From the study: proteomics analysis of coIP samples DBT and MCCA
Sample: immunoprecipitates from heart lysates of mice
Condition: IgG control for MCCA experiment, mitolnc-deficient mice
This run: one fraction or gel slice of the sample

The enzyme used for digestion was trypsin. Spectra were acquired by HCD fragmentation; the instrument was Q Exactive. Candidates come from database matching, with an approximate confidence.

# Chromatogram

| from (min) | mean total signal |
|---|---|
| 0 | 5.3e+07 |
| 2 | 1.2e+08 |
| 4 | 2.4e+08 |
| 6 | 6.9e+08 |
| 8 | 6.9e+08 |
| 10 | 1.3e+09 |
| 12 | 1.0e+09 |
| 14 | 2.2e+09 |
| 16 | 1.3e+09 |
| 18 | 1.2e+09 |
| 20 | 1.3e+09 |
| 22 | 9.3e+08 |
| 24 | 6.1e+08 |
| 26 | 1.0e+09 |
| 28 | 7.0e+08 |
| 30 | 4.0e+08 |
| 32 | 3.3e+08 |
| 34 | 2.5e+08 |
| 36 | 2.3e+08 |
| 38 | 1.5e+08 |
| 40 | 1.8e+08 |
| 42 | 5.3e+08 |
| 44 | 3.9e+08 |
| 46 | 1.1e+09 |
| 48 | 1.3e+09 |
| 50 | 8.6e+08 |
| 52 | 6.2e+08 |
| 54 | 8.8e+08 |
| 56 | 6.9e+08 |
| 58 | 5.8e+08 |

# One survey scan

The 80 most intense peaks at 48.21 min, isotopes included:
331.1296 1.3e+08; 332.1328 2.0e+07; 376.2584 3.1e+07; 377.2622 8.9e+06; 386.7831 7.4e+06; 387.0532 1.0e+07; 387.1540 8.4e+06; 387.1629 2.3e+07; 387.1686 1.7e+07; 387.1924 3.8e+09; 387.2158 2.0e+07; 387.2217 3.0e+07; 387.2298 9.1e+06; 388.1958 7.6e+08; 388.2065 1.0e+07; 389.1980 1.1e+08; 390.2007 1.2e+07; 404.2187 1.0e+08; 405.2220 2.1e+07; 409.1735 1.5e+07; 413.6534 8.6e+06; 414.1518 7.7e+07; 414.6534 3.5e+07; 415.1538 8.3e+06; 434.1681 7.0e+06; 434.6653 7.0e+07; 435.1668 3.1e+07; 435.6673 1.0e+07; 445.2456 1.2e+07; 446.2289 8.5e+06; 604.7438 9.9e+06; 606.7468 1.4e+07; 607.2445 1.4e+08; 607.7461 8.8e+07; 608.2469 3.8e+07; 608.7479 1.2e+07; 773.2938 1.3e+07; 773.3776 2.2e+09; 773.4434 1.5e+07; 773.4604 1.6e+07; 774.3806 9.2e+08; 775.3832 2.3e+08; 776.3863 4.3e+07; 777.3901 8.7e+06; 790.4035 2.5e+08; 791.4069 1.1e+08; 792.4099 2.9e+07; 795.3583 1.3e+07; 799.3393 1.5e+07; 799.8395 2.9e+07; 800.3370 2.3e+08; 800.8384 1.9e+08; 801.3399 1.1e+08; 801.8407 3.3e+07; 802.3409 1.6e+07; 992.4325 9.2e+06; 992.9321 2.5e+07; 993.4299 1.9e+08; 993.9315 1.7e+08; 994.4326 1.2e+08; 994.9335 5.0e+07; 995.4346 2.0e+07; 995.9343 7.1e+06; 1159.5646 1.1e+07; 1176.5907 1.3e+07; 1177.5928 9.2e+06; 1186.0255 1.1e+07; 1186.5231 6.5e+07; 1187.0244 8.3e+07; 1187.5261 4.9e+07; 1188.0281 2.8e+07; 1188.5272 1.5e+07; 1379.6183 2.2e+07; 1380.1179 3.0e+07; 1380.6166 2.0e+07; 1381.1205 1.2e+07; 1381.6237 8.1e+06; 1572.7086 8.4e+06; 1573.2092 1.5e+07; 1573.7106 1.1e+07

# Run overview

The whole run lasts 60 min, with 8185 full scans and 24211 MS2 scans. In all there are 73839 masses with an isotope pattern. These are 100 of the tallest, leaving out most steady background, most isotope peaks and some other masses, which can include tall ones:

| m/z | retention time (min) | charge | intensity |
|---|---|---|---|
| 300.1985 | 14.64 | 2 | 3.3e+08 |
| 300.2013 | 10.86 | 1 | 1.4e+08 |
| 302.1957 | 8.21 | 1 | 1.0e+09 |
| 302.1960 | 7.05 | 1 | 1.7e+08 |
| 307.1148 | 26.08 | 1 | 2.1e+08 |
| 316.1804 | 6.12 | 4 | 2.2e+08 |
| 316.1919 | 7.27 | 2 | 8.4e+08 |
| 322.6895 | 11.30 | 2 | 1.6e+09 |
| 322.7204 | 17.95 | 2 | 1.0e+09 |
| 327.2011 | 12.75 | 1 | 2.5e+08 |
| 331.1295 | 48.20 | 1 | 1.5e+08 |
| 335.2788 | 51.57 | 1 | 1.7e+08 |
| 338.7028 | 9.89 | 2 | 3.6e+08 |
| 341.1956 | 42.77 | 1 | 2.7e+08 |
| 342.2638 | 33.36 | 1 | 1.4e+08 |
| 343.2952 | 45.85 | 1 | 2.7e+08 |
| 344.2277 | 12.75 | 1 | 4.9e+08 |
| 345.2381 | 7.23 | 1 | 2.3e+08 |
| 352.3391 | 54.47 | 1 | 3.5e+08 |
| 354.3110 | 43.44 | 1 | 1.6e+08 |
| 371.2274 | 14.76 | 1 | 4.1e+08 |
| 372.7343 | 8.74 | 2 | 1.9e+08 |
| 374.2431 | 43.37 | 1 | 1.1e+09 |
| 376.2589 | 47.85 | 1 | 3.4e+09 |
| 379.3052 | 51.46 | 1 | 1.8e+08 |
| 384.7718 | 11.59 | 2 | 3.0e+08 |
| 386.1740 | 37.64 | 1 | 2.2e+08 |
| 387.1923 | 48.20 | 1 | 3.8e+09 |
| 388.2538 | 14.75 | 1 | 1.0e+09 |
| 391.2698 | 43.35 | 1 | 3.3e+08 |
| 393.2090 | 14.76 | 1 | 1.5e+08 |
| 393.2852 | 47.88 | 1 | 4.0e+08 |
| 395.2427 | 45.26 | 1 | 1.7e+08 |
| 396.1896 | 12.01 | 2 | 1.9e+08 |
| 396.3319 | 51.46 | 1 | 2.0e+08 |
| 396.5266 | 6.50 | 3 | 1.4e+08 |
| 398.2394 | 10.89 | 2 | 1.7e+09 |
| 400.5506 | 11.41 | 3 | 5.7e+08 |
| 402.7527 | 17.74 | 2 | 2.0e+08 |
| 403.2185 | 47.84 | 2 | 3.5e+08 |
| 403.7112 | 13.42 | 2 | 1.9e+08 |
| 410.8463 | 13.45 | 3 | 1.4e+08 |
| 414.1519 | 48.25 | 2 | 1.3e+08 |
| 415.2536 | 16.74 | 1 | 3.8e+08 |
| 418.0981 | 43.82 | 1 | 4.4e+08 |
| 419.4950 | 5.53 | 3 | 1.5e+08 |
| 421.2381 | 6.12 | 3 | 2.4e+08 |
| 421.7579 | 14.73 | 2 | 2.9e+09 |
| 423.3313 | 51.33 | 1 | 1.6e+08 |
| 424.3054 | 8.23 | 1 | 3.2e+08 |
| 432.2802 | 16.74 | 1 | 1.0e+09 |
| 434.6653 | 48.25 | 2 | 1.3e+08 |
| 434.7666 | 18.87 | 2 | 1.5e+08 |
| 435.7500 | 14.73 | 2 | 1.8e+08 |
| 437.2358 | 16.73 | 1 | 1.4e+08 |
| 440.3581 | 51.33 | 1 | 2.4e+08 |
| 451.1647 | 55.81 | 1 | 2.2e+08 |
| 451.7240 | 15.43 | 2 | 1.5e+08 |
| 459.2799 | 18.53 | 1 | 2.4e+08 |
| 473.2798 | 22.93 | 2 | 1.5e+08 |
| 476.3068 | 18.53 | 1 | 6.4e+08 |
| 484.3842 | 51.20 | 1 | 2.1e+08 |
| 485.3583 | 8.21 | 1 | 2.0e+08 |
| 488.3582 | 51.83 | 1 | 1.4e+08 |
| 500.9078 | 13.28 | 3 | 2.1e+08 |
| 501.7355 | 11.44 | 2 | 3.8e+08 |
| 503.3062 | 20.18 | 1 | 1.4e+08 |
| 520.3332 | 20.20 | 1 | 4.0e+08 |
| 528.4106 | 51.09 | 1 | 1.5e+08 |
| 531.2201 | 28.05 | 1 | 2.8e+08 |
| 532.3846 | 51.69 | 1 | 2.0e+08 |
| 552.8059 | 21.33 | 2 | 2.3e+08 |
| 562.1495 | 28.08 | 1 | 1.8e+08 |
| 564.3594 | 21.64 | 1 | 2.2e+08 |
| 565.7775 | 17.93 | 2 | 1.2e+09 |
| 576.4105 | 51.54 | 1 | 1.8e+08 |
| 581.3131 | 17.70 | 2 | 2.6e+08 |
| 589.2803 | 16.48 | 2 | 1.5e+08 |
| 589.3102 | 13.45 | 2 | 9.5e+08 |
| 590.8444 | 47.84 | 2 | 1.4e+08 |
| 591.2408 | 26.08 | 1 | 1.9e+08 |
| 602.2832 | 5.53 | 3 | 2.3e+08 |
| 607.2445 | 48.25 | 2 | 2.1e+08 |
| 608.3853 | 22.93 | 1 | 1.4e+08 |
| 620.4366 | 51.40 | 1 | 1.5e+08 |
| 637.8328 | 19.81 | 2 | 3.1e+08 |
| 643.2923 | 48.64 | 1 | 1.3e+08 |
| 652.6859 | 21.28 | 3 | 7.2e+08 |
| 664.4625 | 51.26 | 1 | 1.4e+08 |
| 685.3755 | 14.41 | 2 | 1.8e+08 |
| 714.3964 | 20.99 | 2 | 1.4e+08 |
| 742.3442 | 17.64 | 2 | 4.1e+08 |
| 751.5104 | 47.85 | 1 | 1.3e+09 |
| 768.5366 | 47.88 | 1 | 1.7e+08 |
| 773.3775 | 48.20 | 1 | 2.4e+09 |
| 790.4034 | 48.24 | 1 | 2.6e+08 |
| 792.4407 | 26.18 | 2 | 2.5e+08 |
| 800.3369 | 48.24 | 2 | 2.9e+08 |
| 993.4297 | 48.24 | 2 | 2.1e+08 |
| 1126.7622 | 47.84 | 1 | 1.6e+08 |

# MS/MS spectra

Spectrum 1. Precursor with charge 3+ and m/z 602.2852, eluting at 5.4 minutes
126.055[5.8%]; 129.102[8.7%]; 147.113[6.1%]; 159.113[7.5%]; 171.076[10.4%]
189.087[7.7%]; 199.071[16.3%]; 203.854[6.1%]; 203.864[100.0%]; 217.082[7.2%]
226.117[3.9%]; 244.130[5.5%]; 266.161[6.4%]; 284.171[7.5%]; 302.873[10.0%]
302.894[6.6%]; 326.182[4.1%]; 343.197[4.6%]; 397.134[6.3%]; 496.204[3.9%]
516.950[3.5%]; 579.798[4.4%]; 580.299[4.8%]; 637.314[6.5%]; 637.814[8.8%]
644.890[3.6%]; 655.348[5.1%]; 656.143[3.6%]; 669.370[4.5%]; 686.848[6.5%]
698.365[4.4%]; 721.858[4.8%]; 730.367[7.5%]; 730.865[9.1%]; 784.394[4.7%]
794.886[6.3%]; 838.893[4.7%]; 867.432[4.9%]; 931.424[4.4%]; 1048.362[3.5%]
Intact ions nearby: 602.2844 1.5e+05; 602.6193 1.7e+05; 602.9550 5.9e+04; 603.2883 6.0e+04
Fragment annotation:
| m/z | ion |
|---|---|
| 129.102 | y1-H2O+ |
| 147.113 | y1+ |
| 189.087 | a2+ |
| 199.071 | b2-H2O+ |
| 217.082 | b2+ |
| 266.161 | y2-H2O+ |
| 284.171 | y2+ |
| 326.182 | y5-H2O++ |
| 343.197 | int. VDK |
| 579.798 | y9++ |
| 580.299 | y9++ iso1 |
| 637.314 | y10++ |
| 637.814 | y10++ iso1 |
| 669.370 | y5+ |
| 686.848 | y11++ |
| 698.365 | y12-CH4SO++ |
| 721.858 | y12-NH3++ |
| 730.367 | y12++ |
| 730.865 | y12++ iso1 |
| 784.394 | y6+ |
| 794.886 | y13++ |
| 867.432 | y7-CH4SO+ |
| 931.424 | y7+ |
Possible identities:
- ESESVDKVM[Oxidation]DQKEHK (99%)

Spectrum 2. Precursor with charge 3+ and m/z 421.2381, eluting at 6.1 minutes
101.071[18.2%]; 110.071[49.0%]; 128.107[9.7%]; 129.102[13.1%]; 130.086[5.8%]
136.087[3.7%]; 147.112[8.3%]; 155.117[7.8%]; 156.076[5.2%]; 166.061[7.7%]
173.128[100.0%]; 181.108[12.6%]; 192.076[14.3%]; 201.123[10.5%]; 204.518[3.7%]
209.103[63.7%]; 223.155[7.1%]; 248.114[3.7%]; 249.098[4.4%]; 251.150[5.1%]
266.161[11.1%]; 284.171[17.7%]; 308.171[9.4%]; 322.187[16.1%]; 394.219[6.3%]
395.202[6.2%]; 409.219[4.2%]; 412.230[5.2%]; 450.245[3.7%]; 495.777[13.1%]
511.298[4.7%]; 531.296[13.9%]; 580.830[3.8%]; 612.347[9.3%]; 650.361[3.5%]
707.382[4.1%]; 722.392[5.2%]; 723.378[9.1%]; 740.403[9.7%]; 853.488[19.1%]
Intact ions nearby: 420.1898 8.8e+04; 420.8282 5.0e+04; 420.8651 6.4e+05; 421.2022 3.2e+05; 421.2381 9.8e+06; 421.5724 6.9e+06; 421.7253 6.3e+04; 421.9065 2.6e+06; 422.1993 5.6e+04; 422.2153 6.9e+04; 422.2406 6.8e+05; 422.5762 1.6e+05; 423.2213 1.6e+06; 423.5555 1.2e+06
Fragment annotation:
| m/z | ion |
|---|---|
| 101.071 | imm. Q |
| 110.071 | imm. H |
| 129.102 | y1-H2O+ |
| 130.086 | y1-NH3+ |
| 147.112 | y1+ |
| 173.128 | a2+ |
| 181.108 | int. AH-CO |
| 201.123 | b2+ |
| 209.103 | int. AH |
| 223.155 | int. HI-CO |
| 251.150 | int. HI |
| 266.161 | y2-H2O+ |
| 284.171 | y2+ |
| 308.171 | int. VAH |
| 322.187 | int. AHI |
| 394.219 | y3-H2O+ |
| 395.202 | y3-NH3+ |
| 409.219 | b4+ |
| 412.230 | y3+ |
| 450.245 | int. AHIQ |
| 495.777 | y8++ |
| 511.298 | y4+ |
| 531.296 | y9++ |
| 580.830 | y10++ |
| 612.347 | y5+ |
| 650.361 | b6+ |
| 722.392 | y6-H2O+ |
| 723.378 | y6-NH3+ |
| 740.403 | y6+ |
| 853.488 | y7+ |
Possible identities:
- TVAHIQTVQHK (99%)

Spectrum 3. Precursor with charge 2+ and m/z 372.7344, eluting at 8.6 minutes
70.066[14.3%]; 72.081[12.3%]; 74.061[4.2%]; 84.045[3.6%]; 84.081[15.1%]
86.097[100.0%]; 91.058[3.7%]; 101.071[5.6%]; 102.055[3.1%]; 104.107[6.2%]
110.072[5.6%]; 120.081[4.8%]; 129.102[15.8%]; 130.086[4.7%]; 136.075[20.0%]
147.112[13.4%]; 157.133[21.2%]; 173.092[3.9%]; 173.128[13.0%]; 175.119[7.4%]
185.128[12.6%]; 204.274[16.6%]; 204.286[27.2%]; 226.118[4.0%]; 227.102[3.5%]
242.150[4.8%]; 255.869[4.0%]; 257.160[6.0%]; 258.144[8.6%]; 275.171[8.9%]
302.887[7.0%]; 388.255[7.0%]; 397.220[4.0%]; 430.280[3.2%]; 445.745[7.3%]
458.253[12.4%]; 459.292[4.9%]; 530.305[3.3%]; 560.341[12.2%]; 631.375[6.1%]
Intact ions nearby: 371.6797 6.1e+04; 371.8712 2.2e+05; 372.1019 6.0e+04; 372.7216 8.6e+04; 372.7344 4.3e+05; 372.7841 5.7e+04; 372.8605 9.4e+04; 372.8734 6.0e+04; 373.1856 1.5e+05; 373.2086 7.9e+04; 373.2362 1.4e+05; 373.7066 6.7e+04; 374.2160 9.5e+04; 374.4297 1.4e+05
Fragment annotation:
| m/z | ion |
|---|---|
| 74.061 | imm. T |
| 84.045 | imm. Q-NH3 |
| 84.081 | imm. K-NH3 |
| 86.097 | imm. L/I |
| 101.071 | imm. Q |
| 129.102 | y1-H2O+ |
| 130.086 | y1-NH3+ |
| 147.112 | y1+ |
| 157.133 | a2+ |
| 173.092 | int. AT |
| 185.128 | b2+ |
| 242.150 | int. LQ |
| 257.160 | y2-H2O+ |
| 258.144 | y2-NH3+ |
| 275.171 | y2+ |
| 388.255 | y3+ |
| 459.292 | y4+ |
| 560.341 | y5+ |
| 631.375 | y6+ |
Possible identities:
- LATALQK (99%)

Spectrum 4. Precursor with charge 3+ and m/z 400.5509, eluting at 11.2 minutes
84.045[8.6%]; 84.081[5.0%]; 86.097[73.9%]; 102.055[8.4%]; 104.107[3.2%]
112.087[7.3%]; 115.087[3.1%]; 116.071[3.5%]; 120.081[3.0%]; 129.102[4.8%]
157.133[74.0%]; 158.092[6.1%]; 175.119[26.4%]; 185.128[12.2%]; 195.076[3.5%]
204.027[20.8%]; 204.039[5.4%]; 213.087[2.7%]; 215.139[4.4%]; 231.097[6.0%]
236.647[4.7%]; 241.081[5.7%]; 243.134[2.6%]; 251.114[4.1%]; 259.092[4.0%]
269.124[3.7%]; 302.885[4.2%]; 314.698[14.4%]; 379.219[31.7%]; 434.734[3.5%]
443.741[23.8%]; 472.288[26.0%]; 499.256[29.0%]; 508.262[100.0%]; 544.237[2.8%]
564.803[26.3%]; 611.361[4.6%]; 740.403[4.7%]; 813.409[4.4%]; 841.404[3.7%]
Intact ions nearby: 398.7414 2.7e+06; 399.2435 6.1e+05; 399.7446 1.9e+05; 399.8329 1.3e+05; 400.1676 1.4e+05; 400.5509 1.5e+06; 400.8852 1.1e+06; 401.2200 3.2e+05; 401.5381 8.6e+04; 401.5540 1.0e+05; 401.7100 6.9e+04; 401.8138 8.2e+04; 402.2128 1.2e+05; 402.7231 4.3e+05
Fragment annotation:
| m/z | ion |
|---|---|
| 84.045 | imm. E-H2O |
| 86.097 | imm. L/I |
| 102.055 | imm. E |
| 112.087 | imm. R-NH3 |
| 157.133 | a2+ |
| 158.092 | y1-NH3+ |
| 175.119 | y1+ |
| 185.128 | b2+ |
| 215.139 | int. LE-CO |
| 231.097 | int. EE-CO |
| 236.647 | y4++ |
| 241.081 | int. EE-H2O |
| 243.134 | int. LE |
| 259.092 | int. EE |
| 314.698 | y5++ |
| 379.219 | y6++ |
| 434.734 | y7-H2O++ |
| 443.741 | y7++ |
| 472.288 | y4+ |
| 499.256 | y8-H2O++ |
| 508.262 | y8++ |
| 544.237 | int. EEER |
| 564.803 | y9++ |
| 611.361 | y5-NH3+ |
| 740.403 | y6-NH3+ |
Possible identities:
- ALEEERPSLR (99%)

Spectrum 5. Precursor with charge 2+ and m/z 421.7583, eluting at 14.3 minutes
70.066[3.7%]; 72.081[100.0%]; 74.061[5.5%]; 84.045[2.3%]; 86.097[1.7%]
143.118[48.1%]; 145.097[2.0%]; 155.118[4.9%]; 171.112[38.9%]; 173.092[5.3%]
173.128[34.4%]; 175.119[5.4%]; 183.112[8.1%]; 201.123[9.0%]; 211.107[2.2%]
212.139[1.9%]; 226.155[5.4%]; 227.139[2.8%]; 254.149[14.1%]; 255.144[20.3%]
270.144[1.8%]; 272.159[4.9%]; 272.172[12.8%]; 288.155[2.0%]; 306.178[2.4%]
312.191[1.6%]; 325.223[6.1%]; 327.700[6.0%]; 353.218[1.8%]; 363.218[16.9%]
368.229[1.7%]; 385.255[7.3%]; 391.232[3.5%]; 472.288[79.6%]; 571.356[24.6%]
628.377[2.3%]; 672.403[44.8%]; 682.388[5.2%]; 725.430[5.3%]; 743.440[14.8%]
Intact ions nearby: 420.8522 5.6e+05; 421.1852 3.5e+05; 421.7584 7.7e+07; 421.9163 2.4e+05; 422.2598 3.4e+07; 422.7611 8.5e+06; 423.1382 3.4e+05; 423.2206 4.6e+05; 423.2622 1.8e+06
Fragment annotation:
| m/z | ion |
|---|---|
| 70.066 | imm. P |
| 72.081 | imm. V |
| 74.061 | imm. T |
| 86.097 | imm. L/I |
| 143.118 | a2+ |
| 145.097 | int. AT-CO |
| 171.112 | b2+ |
| 173.092 | int. AT |
| 173.128 | int. TV-CO |
| 175.119 | y1+ |
| 183.112 | int. TV-H2O |
| 201.123 | int. TV |
| 254.149 | b3-H2O+ |
| 255.144 | y2-NH3+ |
| 270.144 | int. TVS-H2O |
| 272.159 | b3+ |
| 272.172 | y2+ |
| 288.155 | int. TVS |
| 327.700 | y6-H2O++ |
| 353.218 | b4-H2O+ |
| 363.218 | y7-H2O++ |
| 368.229 | y3-NH3+ |
| 385.255 | y3+ |
| 472.288 | y4+ |
| 672.403 | y6+ |
| 725.430 | y7-H2O+ |
| 743.440 | y7+ |
Possible identities:
- VATVSLPR (99%)

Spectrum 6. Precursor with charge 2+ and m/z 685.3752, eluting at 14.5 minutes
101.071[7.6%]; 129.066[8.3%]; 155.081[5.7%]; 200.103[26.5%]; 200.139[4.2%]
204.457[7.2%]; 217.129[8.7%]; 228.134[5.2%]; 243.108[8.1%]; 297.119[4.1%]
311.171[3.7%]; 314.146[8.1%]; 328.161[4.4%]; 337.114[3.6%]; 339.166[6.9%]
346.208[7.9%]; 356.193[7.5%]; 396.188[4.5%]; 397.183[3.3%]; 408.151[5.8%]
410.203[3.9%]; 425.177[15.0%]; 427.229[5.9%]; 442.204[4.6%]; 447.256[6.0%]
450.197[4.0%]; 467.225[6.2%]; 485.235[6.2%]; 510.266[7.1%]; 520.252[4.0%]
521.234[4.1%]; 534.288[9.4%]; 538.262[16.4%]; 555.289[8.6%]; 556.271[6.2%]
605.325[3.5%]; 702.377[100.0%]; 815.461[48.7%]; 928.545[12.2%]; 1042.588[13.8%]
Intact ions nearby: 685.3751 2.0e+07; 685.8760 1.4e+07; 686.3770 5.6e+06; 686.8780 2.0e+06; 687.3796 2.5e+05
Fragment annotation:
| m/z | ion |
|---|---|
| 101.071 | a2+ |
| 129.066 | b2+ |
| 200.103 | b3+ |
| 200.139 | y2-H2O+ |
| 228.134 | int. NI |
| 243.108 | int. QN |
| 314.146 | int. AQN |
| 328.161 | b4+ |
| 346.208 | y4+ |
| 356.193 | int. QNI |
| 425.177 | b5-NH3+ |
| 427.229 | int. AQNI |
| 442.204 | b5+ |
| 447.256 | y5+ |
| 485.235 | int. PASTGA |
| 534.288 | y6+ |
| 538.262 | b6-NH3+ |
| 555.289 | b6+ |
| 605.325 | y7+ |
| 702.377 | y8+ |
| 815.461 | y9+ |
| 928.545 | y10+ |
| 1042.588 | y11+ |
Possible identities:
- GAAQNIIPASTGAAK (99%)

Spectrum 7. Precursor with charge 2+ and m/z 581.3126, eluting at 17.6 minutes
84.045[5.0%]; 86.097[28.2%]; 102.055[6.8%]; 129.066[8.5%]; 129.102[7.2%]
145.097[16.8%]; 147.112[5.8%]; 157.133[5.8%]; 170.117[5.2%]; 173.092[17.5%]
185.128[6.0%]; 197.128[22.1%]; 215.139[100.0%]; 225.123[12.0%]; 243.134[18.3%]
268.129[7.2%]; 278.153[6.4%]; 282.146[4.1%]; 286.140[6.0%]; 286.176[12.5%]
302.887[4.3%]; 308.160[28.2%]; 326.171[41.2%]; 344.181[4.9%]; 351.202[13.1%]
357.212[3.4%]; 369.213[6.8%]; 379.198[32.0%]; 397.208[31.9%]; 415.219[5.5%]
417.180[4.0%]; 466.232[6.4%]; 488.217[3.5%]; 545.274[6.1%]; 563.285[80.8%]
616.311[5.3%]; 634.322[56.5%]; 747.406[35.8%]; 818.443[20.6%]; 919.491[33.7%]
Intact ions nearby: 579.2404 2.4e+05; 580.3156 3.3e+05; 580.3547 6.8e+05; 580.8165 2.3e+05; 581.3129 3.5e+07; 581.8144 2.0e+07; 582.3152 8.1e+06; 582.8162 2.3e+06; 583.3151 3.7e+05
Fragment annotation:
| m/z | ion |
|---|---|
| 84.045 | imm. E-H2O |
| 86.097 | imm. L/I |
| 102.055 | a1+ |
| 129.102 | y1-H2O+ |
| 145.097 | int. TA-CO |
| 147.112 | y1+ |
| 157.133 | int. AL-CO |
| 173.092 | int. TA |
| 185.128 | int. AL |
| 215.139 | a2+ |
| 225.123 | b2-H2O+ |
| 243.134 | b2+ |
| 268.129 | int. PST-H2O |
| 278.153 | y2+ |
| 282.146 | y5++ |
| 286.140 | int. PST |
| 286.176 | int. ITA |
| 326.171 | b3-H2O+ |
| 344.181 | b3+ |
| 357.212 | int. TALA |
| 369.213 | int. LAPS |
| 379.198 | y3+ |
| 397.208 | b4-H2O+ |
| 415.219 | b4+ |
| 417.180 | int. PSTM |
| 466.232 | y4+ |
| 545.274 | y5-H2O+ |
| 563.285 | y5+ |
| 616.311 | y6-H2O+ |
| 634.322 | y6+ |
| 747.406 | y7+ |
| 818.443 | y8+ |
| 919.491 | y9+ |
Possible identities:
- EITALAPSTMK (99%)

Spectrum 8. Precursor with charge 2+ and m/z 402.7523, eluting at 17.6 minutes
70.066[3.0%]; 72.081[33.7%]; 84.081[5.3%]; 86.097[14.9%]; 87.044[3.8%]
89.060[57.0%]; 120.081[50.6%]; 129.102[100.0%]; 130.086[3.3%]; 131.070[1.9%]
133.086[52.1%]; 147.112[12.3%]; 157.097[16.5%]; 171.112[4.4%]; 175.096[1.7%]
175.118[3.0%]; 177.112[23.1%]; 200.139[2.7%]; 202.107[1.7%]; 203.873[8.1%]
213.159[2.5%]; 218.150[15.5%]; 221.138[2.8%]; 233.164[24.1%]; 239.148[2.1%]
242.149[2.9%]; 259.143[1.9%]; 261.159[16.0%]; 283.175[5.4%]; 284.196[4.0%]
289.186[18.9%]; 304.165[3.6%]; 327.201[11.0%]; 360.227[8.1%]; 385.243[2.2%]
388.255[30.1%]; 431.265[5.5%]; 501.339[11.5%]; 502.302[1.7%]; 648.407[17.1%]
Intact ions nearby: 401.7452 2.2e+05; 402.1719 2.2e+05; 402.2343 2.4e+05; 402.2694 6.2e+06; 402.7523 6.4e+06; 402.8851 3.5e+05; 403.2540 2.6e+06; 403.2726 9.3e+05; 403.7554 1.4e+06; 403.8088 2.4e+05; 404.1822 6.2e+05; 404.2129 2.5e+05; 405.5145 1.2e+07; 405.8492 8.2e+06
Fragment annotation:
| m/z | ion |
|---|---|
| 72.081 | imm. V |
| 84.081 | imm. K-NH3 |
| 86.097 | imm. L/I |
| 120.081 | imm. F |
| 129.102 | a2+ |
| 130.086 | y1-NH3+ |
| 147.112 | y1+ |
| 157.097 | b2+ |
| 171.112 | int. VA |
| 200.139 | y2-H2O+ |
| 213.159 | int. IV |
| 218.150 | y2+ |
| 233.164 | int. FI-CO |
| 242.149 | int. VAA |
| 261.159 | int. FI |
| 284.196 | int. IVA |
| 289.186 | y3+ |
| 304.165 | b3+ |
| 360.227 | int. VFI |
| 388.255 | y4+ |
| 431.265 | int. FIVA |
| 501.339 | y5+ |
| 648.407 | y6+ |
Possible identities:
- GVFIVAAK (99%)

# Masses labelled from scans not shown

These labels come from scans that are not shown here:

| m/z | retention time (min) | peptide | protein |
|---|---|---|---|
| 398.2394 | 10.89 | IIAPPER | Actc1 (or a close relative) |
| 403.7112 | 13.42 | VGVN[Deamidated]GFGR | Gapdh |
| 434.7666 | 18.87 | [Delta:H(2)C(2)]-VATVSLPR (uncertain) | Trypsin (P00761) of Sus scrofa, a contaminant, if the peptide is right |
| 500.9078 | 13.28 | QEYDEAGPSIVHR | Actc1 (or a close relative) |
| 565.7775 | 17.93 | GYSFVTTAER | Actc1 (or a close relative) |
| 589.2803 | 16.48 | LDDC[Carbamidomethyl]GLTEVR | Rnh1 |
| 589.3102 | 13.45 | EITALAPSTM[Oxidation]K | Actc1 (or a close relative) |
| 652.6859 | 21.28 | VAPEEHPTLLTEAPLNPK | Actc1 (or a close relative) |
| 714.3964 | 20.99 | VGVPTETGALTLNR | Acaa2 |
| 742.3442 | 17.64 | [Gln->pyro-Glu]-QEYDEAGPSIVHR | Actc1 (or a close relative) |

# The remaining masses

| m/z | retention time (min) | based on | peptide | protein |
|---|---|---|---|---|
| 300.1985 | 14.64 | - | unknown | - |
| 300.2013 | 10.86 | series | probably a PEG-type polymer or detergent, in a series 44.026 Da apart in neutral mass | - |
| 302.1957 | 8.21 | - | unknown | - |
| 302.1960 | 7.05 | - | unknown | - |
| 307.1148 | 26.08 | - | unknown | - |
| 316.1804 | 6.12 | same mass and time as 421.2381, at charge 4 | TVAHIQTVQHK | Acadl |
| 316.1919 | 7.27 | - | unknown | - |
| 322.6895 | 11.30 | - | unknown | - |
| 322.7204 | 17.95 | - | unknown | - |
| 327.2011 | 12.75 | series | probably a PEG-type polymer or detergent, in a series 44.026 Da apart in neutral mass | - |
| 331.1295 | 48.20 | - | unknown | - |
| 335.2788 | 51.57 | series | probably a PEG-type polymer or detergent, in a series 44.026 Da apart in neutral mass | - |
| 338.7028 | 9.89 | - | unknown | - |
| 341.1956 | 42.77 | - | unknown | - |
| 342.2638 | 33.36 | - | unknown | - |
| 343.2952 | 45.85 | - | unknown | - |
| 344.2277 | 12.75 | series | probably a PEG-type polymer or detergent, in a series 44.026 Da apart in neutral mass | - |
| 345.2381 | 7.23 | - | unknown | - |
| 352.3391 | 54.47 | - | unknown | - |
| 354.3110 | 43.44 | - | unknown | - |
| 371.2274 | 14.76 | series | probably a PEG-type polymer or detergent, in a series 44.026 Da apart in neutral mass | - |
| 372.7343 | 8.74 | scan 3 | LATALQK | Tpm1 (or a close relative) |
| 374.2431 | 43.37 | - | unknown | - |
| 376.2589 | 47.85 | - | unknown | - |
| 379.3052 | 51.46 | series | probably a PEG-type polymer or detergent, in a series 44.026 Da apart in neutral mass | - |
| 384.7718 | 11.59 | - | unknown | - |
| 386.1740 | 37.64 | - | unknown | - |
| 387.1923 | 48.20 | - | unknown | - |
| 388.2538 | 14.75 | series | probably a PEG-type polymer or detergent, in a series 44.026 Da apart in neutral mass | - |
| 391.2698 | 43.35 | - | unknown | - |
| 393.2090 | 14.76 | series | probably a PEG-type polymer or detergent, in a series 44.026 Da apart in neutral mass | - |
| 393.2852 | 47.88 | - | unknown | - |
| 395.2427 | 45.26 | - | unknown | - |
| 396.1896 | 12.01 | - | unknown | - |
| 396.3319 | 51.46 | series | probably a PEG-type polymer or detergent, in a series 44.026 Da apart in neutral mass | - |
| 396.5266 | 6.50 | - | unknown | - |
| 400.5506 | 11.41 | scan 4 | ALEEERPSLR | Rnh1 |
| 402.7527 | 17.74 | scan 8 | GVFIVAAK | Acaa2 |
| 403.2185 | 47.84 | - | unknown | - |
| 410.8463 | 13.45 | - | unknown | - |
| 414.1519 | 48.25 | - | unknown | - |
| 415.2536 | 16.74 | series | probably a PEG-type polymer or detergent, in a series 44.026 Da apart in neutral mass | - |
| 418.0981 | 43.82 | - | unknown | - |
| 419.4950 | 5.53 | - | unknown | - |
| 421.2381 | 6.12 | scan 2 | TVAHIQTVQHK | Acadl |
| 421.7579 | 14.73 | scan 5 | VATVSLPR | Trypsin (P00761) of Sus scrofa, a contaminant |
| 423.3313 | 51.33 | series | probably a PEG-type polymer or detergent, in a series 44.026 Da apart in neutral mass | - |
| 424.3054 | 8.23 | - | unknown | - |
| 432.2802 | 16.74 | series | probably a PEG-type polymer or detergent, in a series 44.026 Da apart in neutral mass | - |
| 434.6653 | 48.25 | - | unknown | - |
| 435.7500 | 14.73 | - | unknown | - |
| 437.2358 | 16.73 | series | probably a PEG-type polymer or detergent, in a series 44.026 Da apart in neutral mass | - |
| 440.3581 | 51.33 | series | probably a PEG-type polymer or detergent, in a series 44.026 Da apart in neutral mass | - |
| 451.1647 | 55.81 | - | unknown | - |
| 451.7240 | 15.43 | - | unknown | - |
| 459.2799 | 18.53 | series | probably a PEG-type polymer or detergent, in a series 44.026 Da apart in neutral mass | - |
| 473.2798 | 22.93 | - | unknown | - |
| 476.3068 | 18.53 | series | probably a PEG-type polymer or detergent, in a series 44.026 Da apart in neutral mass | - |
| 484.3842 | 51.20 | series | probably a PEG-type polymer or detergent, in a series 44.026 Da apart in neutral mass | - |
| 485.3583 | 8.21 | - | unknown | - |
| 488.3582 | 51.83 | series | probably a PEG-type polymer or detergent, in a series 44.026 Da apart in neutral mass | - |
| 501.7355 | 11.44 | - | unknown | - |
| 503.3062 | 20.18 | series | probably a PEG-type polymer or detergent, in a series 44.026 Da apart in neutral mass | - |
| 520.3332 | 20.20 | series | probably a PEG-type polymer or detergent, in a series 44.026 Da apart in neutral mass | - |
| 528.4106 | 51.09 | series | probably a PEG-type polymer or detergent, in a series 44.026 Da apart in neutral mass | - |
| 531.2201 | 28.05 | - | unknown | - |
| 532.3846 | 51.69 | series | probably a PEG-type polymer or detergent, in a series 44.026 Da apart in neutral mass | - |
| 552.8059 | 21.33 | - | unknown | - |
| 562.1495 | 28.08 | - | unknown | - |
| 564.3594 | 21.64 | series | probably a PEG-type polymer or detergent, in a series 44.026 Da apart in neutral mass | - |
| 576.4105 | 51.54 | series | probably a PEG-type polymer or detergent, in a series 44.026 Da apart in neutral mass | - |
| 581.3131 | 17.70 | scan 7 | EITALAPSTMK | Actc1 (or a close relative) |
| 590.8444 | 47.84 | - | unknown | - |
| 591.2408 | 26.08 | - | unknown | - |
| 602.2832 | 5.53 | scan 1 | ESESVDKVM[Oxidation]DQKEHK | Hnrnpd |
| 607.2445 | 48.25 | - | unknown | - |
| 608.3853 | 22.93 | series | probably a PEG-type polymer or detergent, in a series 44.026 Da apart in neutral mass | - |
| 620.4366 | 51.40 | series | probably a PEG-type polymer or detergent, in a series 44.026 Da apart in neutral mass | - |
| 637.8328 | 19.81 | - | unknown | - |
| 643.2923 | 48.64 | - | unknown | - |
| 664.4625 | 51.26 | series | probably a PEG-type polymer or detergent, in a series 44.026 Da apart in neutral mass | - |
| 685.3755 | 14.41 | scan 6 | GAAQNIIPASTGAAK | Gapdh |
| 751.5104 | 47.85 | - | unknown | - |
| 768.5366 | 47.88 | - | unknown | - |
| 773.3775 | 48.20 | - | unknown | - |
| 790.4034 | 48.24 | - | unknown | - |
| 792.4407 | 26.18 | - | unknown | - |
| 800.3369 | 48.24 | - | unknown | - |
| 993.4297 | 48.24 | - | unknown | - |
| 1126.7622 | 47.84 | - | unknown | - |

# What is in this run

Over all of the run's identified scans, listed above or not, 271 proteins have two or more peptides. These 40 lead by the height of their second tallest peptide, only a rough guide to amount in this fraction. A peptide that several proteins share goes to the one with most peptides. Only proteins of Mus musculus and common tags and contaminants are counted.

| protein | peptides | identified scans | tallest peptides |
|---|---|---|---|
| Actin, alpha cardiac muscle 1 (Actc1, P68033) | 64 | 337 | 1.7e+09 1.2e+09 1.2e+09 |
| Glyceraldehyde-3-phosphate dehydrogenase (Gapdh, P16858) | 28 | 89 | 3.1e+08 1.9e+08 1.8e+08 |
| Ribonuclease inhibitor (Rnh1, Q91VI7) | 11 | 41 | 5.7e+08 1.5e+08 1.2e+08 |
| 3-ketoacyl-CoA thiolase, mitochondrial (Acaa2, Q8BWT1) | 40 | 114 | 2.0e+08 1.4e+08 1.0e+08 |
| Long-chain specific acyl-CoA dehydrogenase, mitochondrial (Acadl, P51174) | 31 | 119 | 2.4e+08 1.1e+08 8.2e+07 |
| Medium-chain specific acyl-CoA dehydrogenase, mitochondrial (Acadm, P45952) | 23 | 80 | 1.1e+08 1.1e+08 1.0e+08 |
| Isocitrate dehydrogenase [NADP], mitochondrial (Idh2, P54071) | 26 | 68 | 1.1e+08 9.6e+07 8.7e+07 |
| Tropomyosin alpha-1 chain (Tpm1, P58771) | 48 | 156 | 1.9e+08 7.4e+07 5.9e+07 |
| Immunoglobulin heavy constant gamma 2A (Ighg2a, P01865) (or a close relative) | 19 | 67 | 1.0e+08 7.2e+07 4.8e+07 |
| Heterogeneous nuclear ribonucleoprotein D0 (Hnrnpd, Q60668) | 20 | 43 | 2.3e+08 6.4e+07 5.7e+07 |
| Keratin, type II cytoskeletal 1 (KRT1, P04264, Homo sapiens), a common contaminant | 36 | 77 | 5.5e+07 4.5e+07 4.1e+07 |
| Electron transfer flavoprotein subunit alpha, mitochondrial (Etfa, Q99LC5) | 20 | 35 | 6.3e+07 4.2e+07 3.2e+07 |
| Elongation factor Tu, mitochondrial (Tufm, Q8BFR5) | 27 | 59 | 5.0e+07 4.0e+07 3.3e+07 |
| Keratin, type I cytoskeletal 10 (KRT10, P13645, Homo sapiens), a common contaminant | 34 | 58 | 6.0e+07 4.0e+07 4.0e+07 |
| Heterogeneous nuclear ribonucleoprotein A3 (Hnrnpa3, Q8BG05) | 28 | 71 | 4.7e+07 3.9e+07 3.4e+07 |
| ADP/ATP translocase 1 (Slc25a4, P48962) | 19 | 29 | 5.1e+07 3.8e+07 3.5e+07 |
| Heterogeneous nuclear ribonucleoproteins A2/B1 (Hnrnpa2b1, O88569) | 28 | 69 | 8.7e+07 3.7e+07 3.3e+07 |
| Acetyl-CoA acetyltransferase, mitochondrial (Acat1, Q8QZT1) | 22 | 49 | 3.7e+07 3.2e+07 2.3e+07 |
| Cytochrome b-c1 complex subunit 2, mitochondrial (Uqcrc2, Q9DB77) | 20 | 47 | 3.3e+07 3.1e+07 3.0e+07 |
| Isocitrate dehydrogenase [NAD] subunit, mitochondrial (Idh3b, Q91VA7) | 21 | 45 | 3.1e+07 3.0e+07 2.6e+07 |
| Actin, cytoplasmic 2 (Actg1, P63260) | 10 | 31 | 7.5e+07 2.4e+07 1.2e+07 |
| Trypsin (P00761, Sus scrofa), a common contaminant | 6 | 49 | 2.9e+09 2.3e+07 4.9e+06 |
| Succinate--CoA ligase [ADP-forming] subunit beta, mitochondrial (Sucla2, Q9Z2I9) | 27 | 41 | 2.8e+07 2.3e+07 2.3e+07 |
| Heterogeneous nuclear ribonucleoprotein A/B (Hnrnpab, Q99020) | 17 | 30 | 4.0e+07 2.2e+07 1.7e+07 |
| Troponin T, cardiac muscle (Tnnt2, P50752) | 11 | 23 | 3.1e+07 2.0e+07 9.5e+06 |
| Igk protein (Igk, Q58EU8) | 16 | 30 | 5.2e+07 1.8e+07 1.6e+07 |
| Ig-like domain-containing protein (Q9D8L4) | 7 | 20 | 8.7e+07 1.7e+07 6.6e+06 |
| Keratin, type II cytoskeletal 2 epidermal (KRT2, P35908, Homo sapiens), a common contaminant | 27 | 36 | 2.0e+07 1.4e+07 1.3e+07 |
| L-lactate dehydrogenase B chain (Ldhb, P16125) | 11 | 14 | 1.8e+07 1.4e+07 8.7e+06 |
| Myosin-6 (Myh6, Q02566) | 73 | 106 | 1.4e+07 1.3e+07 1.2e+07 |
| Heterogeneous nuclear ribonucleoprotein H3 (Hnrnph3, D3Z3N4) | 9 | 12 | 2.2e+07 1.3e+07 7.4e+06 |
| Keratin, type I cytoskeletal 9 (KRT9, P35527, Homo sapiens), a common contaminant | 23 | 43 | 2.8e+07 1.2e+07 8.6e+06 |
| Isocitrate dehydrogenase [NAD] subunit gamma 1, mitochondrial (Idh3g, P70404) | 10 | 16 | 1.5e+07 1.1e+07 9.6e+06 |
| NADH dehydrogenase [ubiquinone] 1 alpha subcomplex subunit 10, mitochondrial (Ndufa10, Q99LC3) | 12 | 14 | 1.3e+07 1.1e+07 8.8e+06 |
| Pyruvate dehydrogenase E1 component subunit beta, mitochondrial (Pdhb, Q9D051) | 14 | 22 | 1.2e+07 1.0e+07 5.7e+06 |
| Citrate synthase, mitochondrial (Cs, Q9CZU6) | 14 | 20 | 1.2e+07 1.0e+07 4.6e+06 |
| Nucleolysin TIAR (Tial1, P70318) | 8 | 15 | 1.1e+07 1.0e+07 4.1e+06 |
| Trifunctional enzyme subunit beta, mitochondrial (Hadhb, Q99JY0) | 18 | 30 | 2.0e+07 8.8e+06 8.0e+06 |
| Heterogeneous nuclear ribonucleoproteins C1/C2 (Hnrnpc, Q9Z204) | 18 | 25 | 8.9e+06 8.8e+06 8.3e+06 |
| Igh protein (Igh, Q6PJA7) | 10 | 13 | 2.0e+07 8.5e+06 4.1e+06 |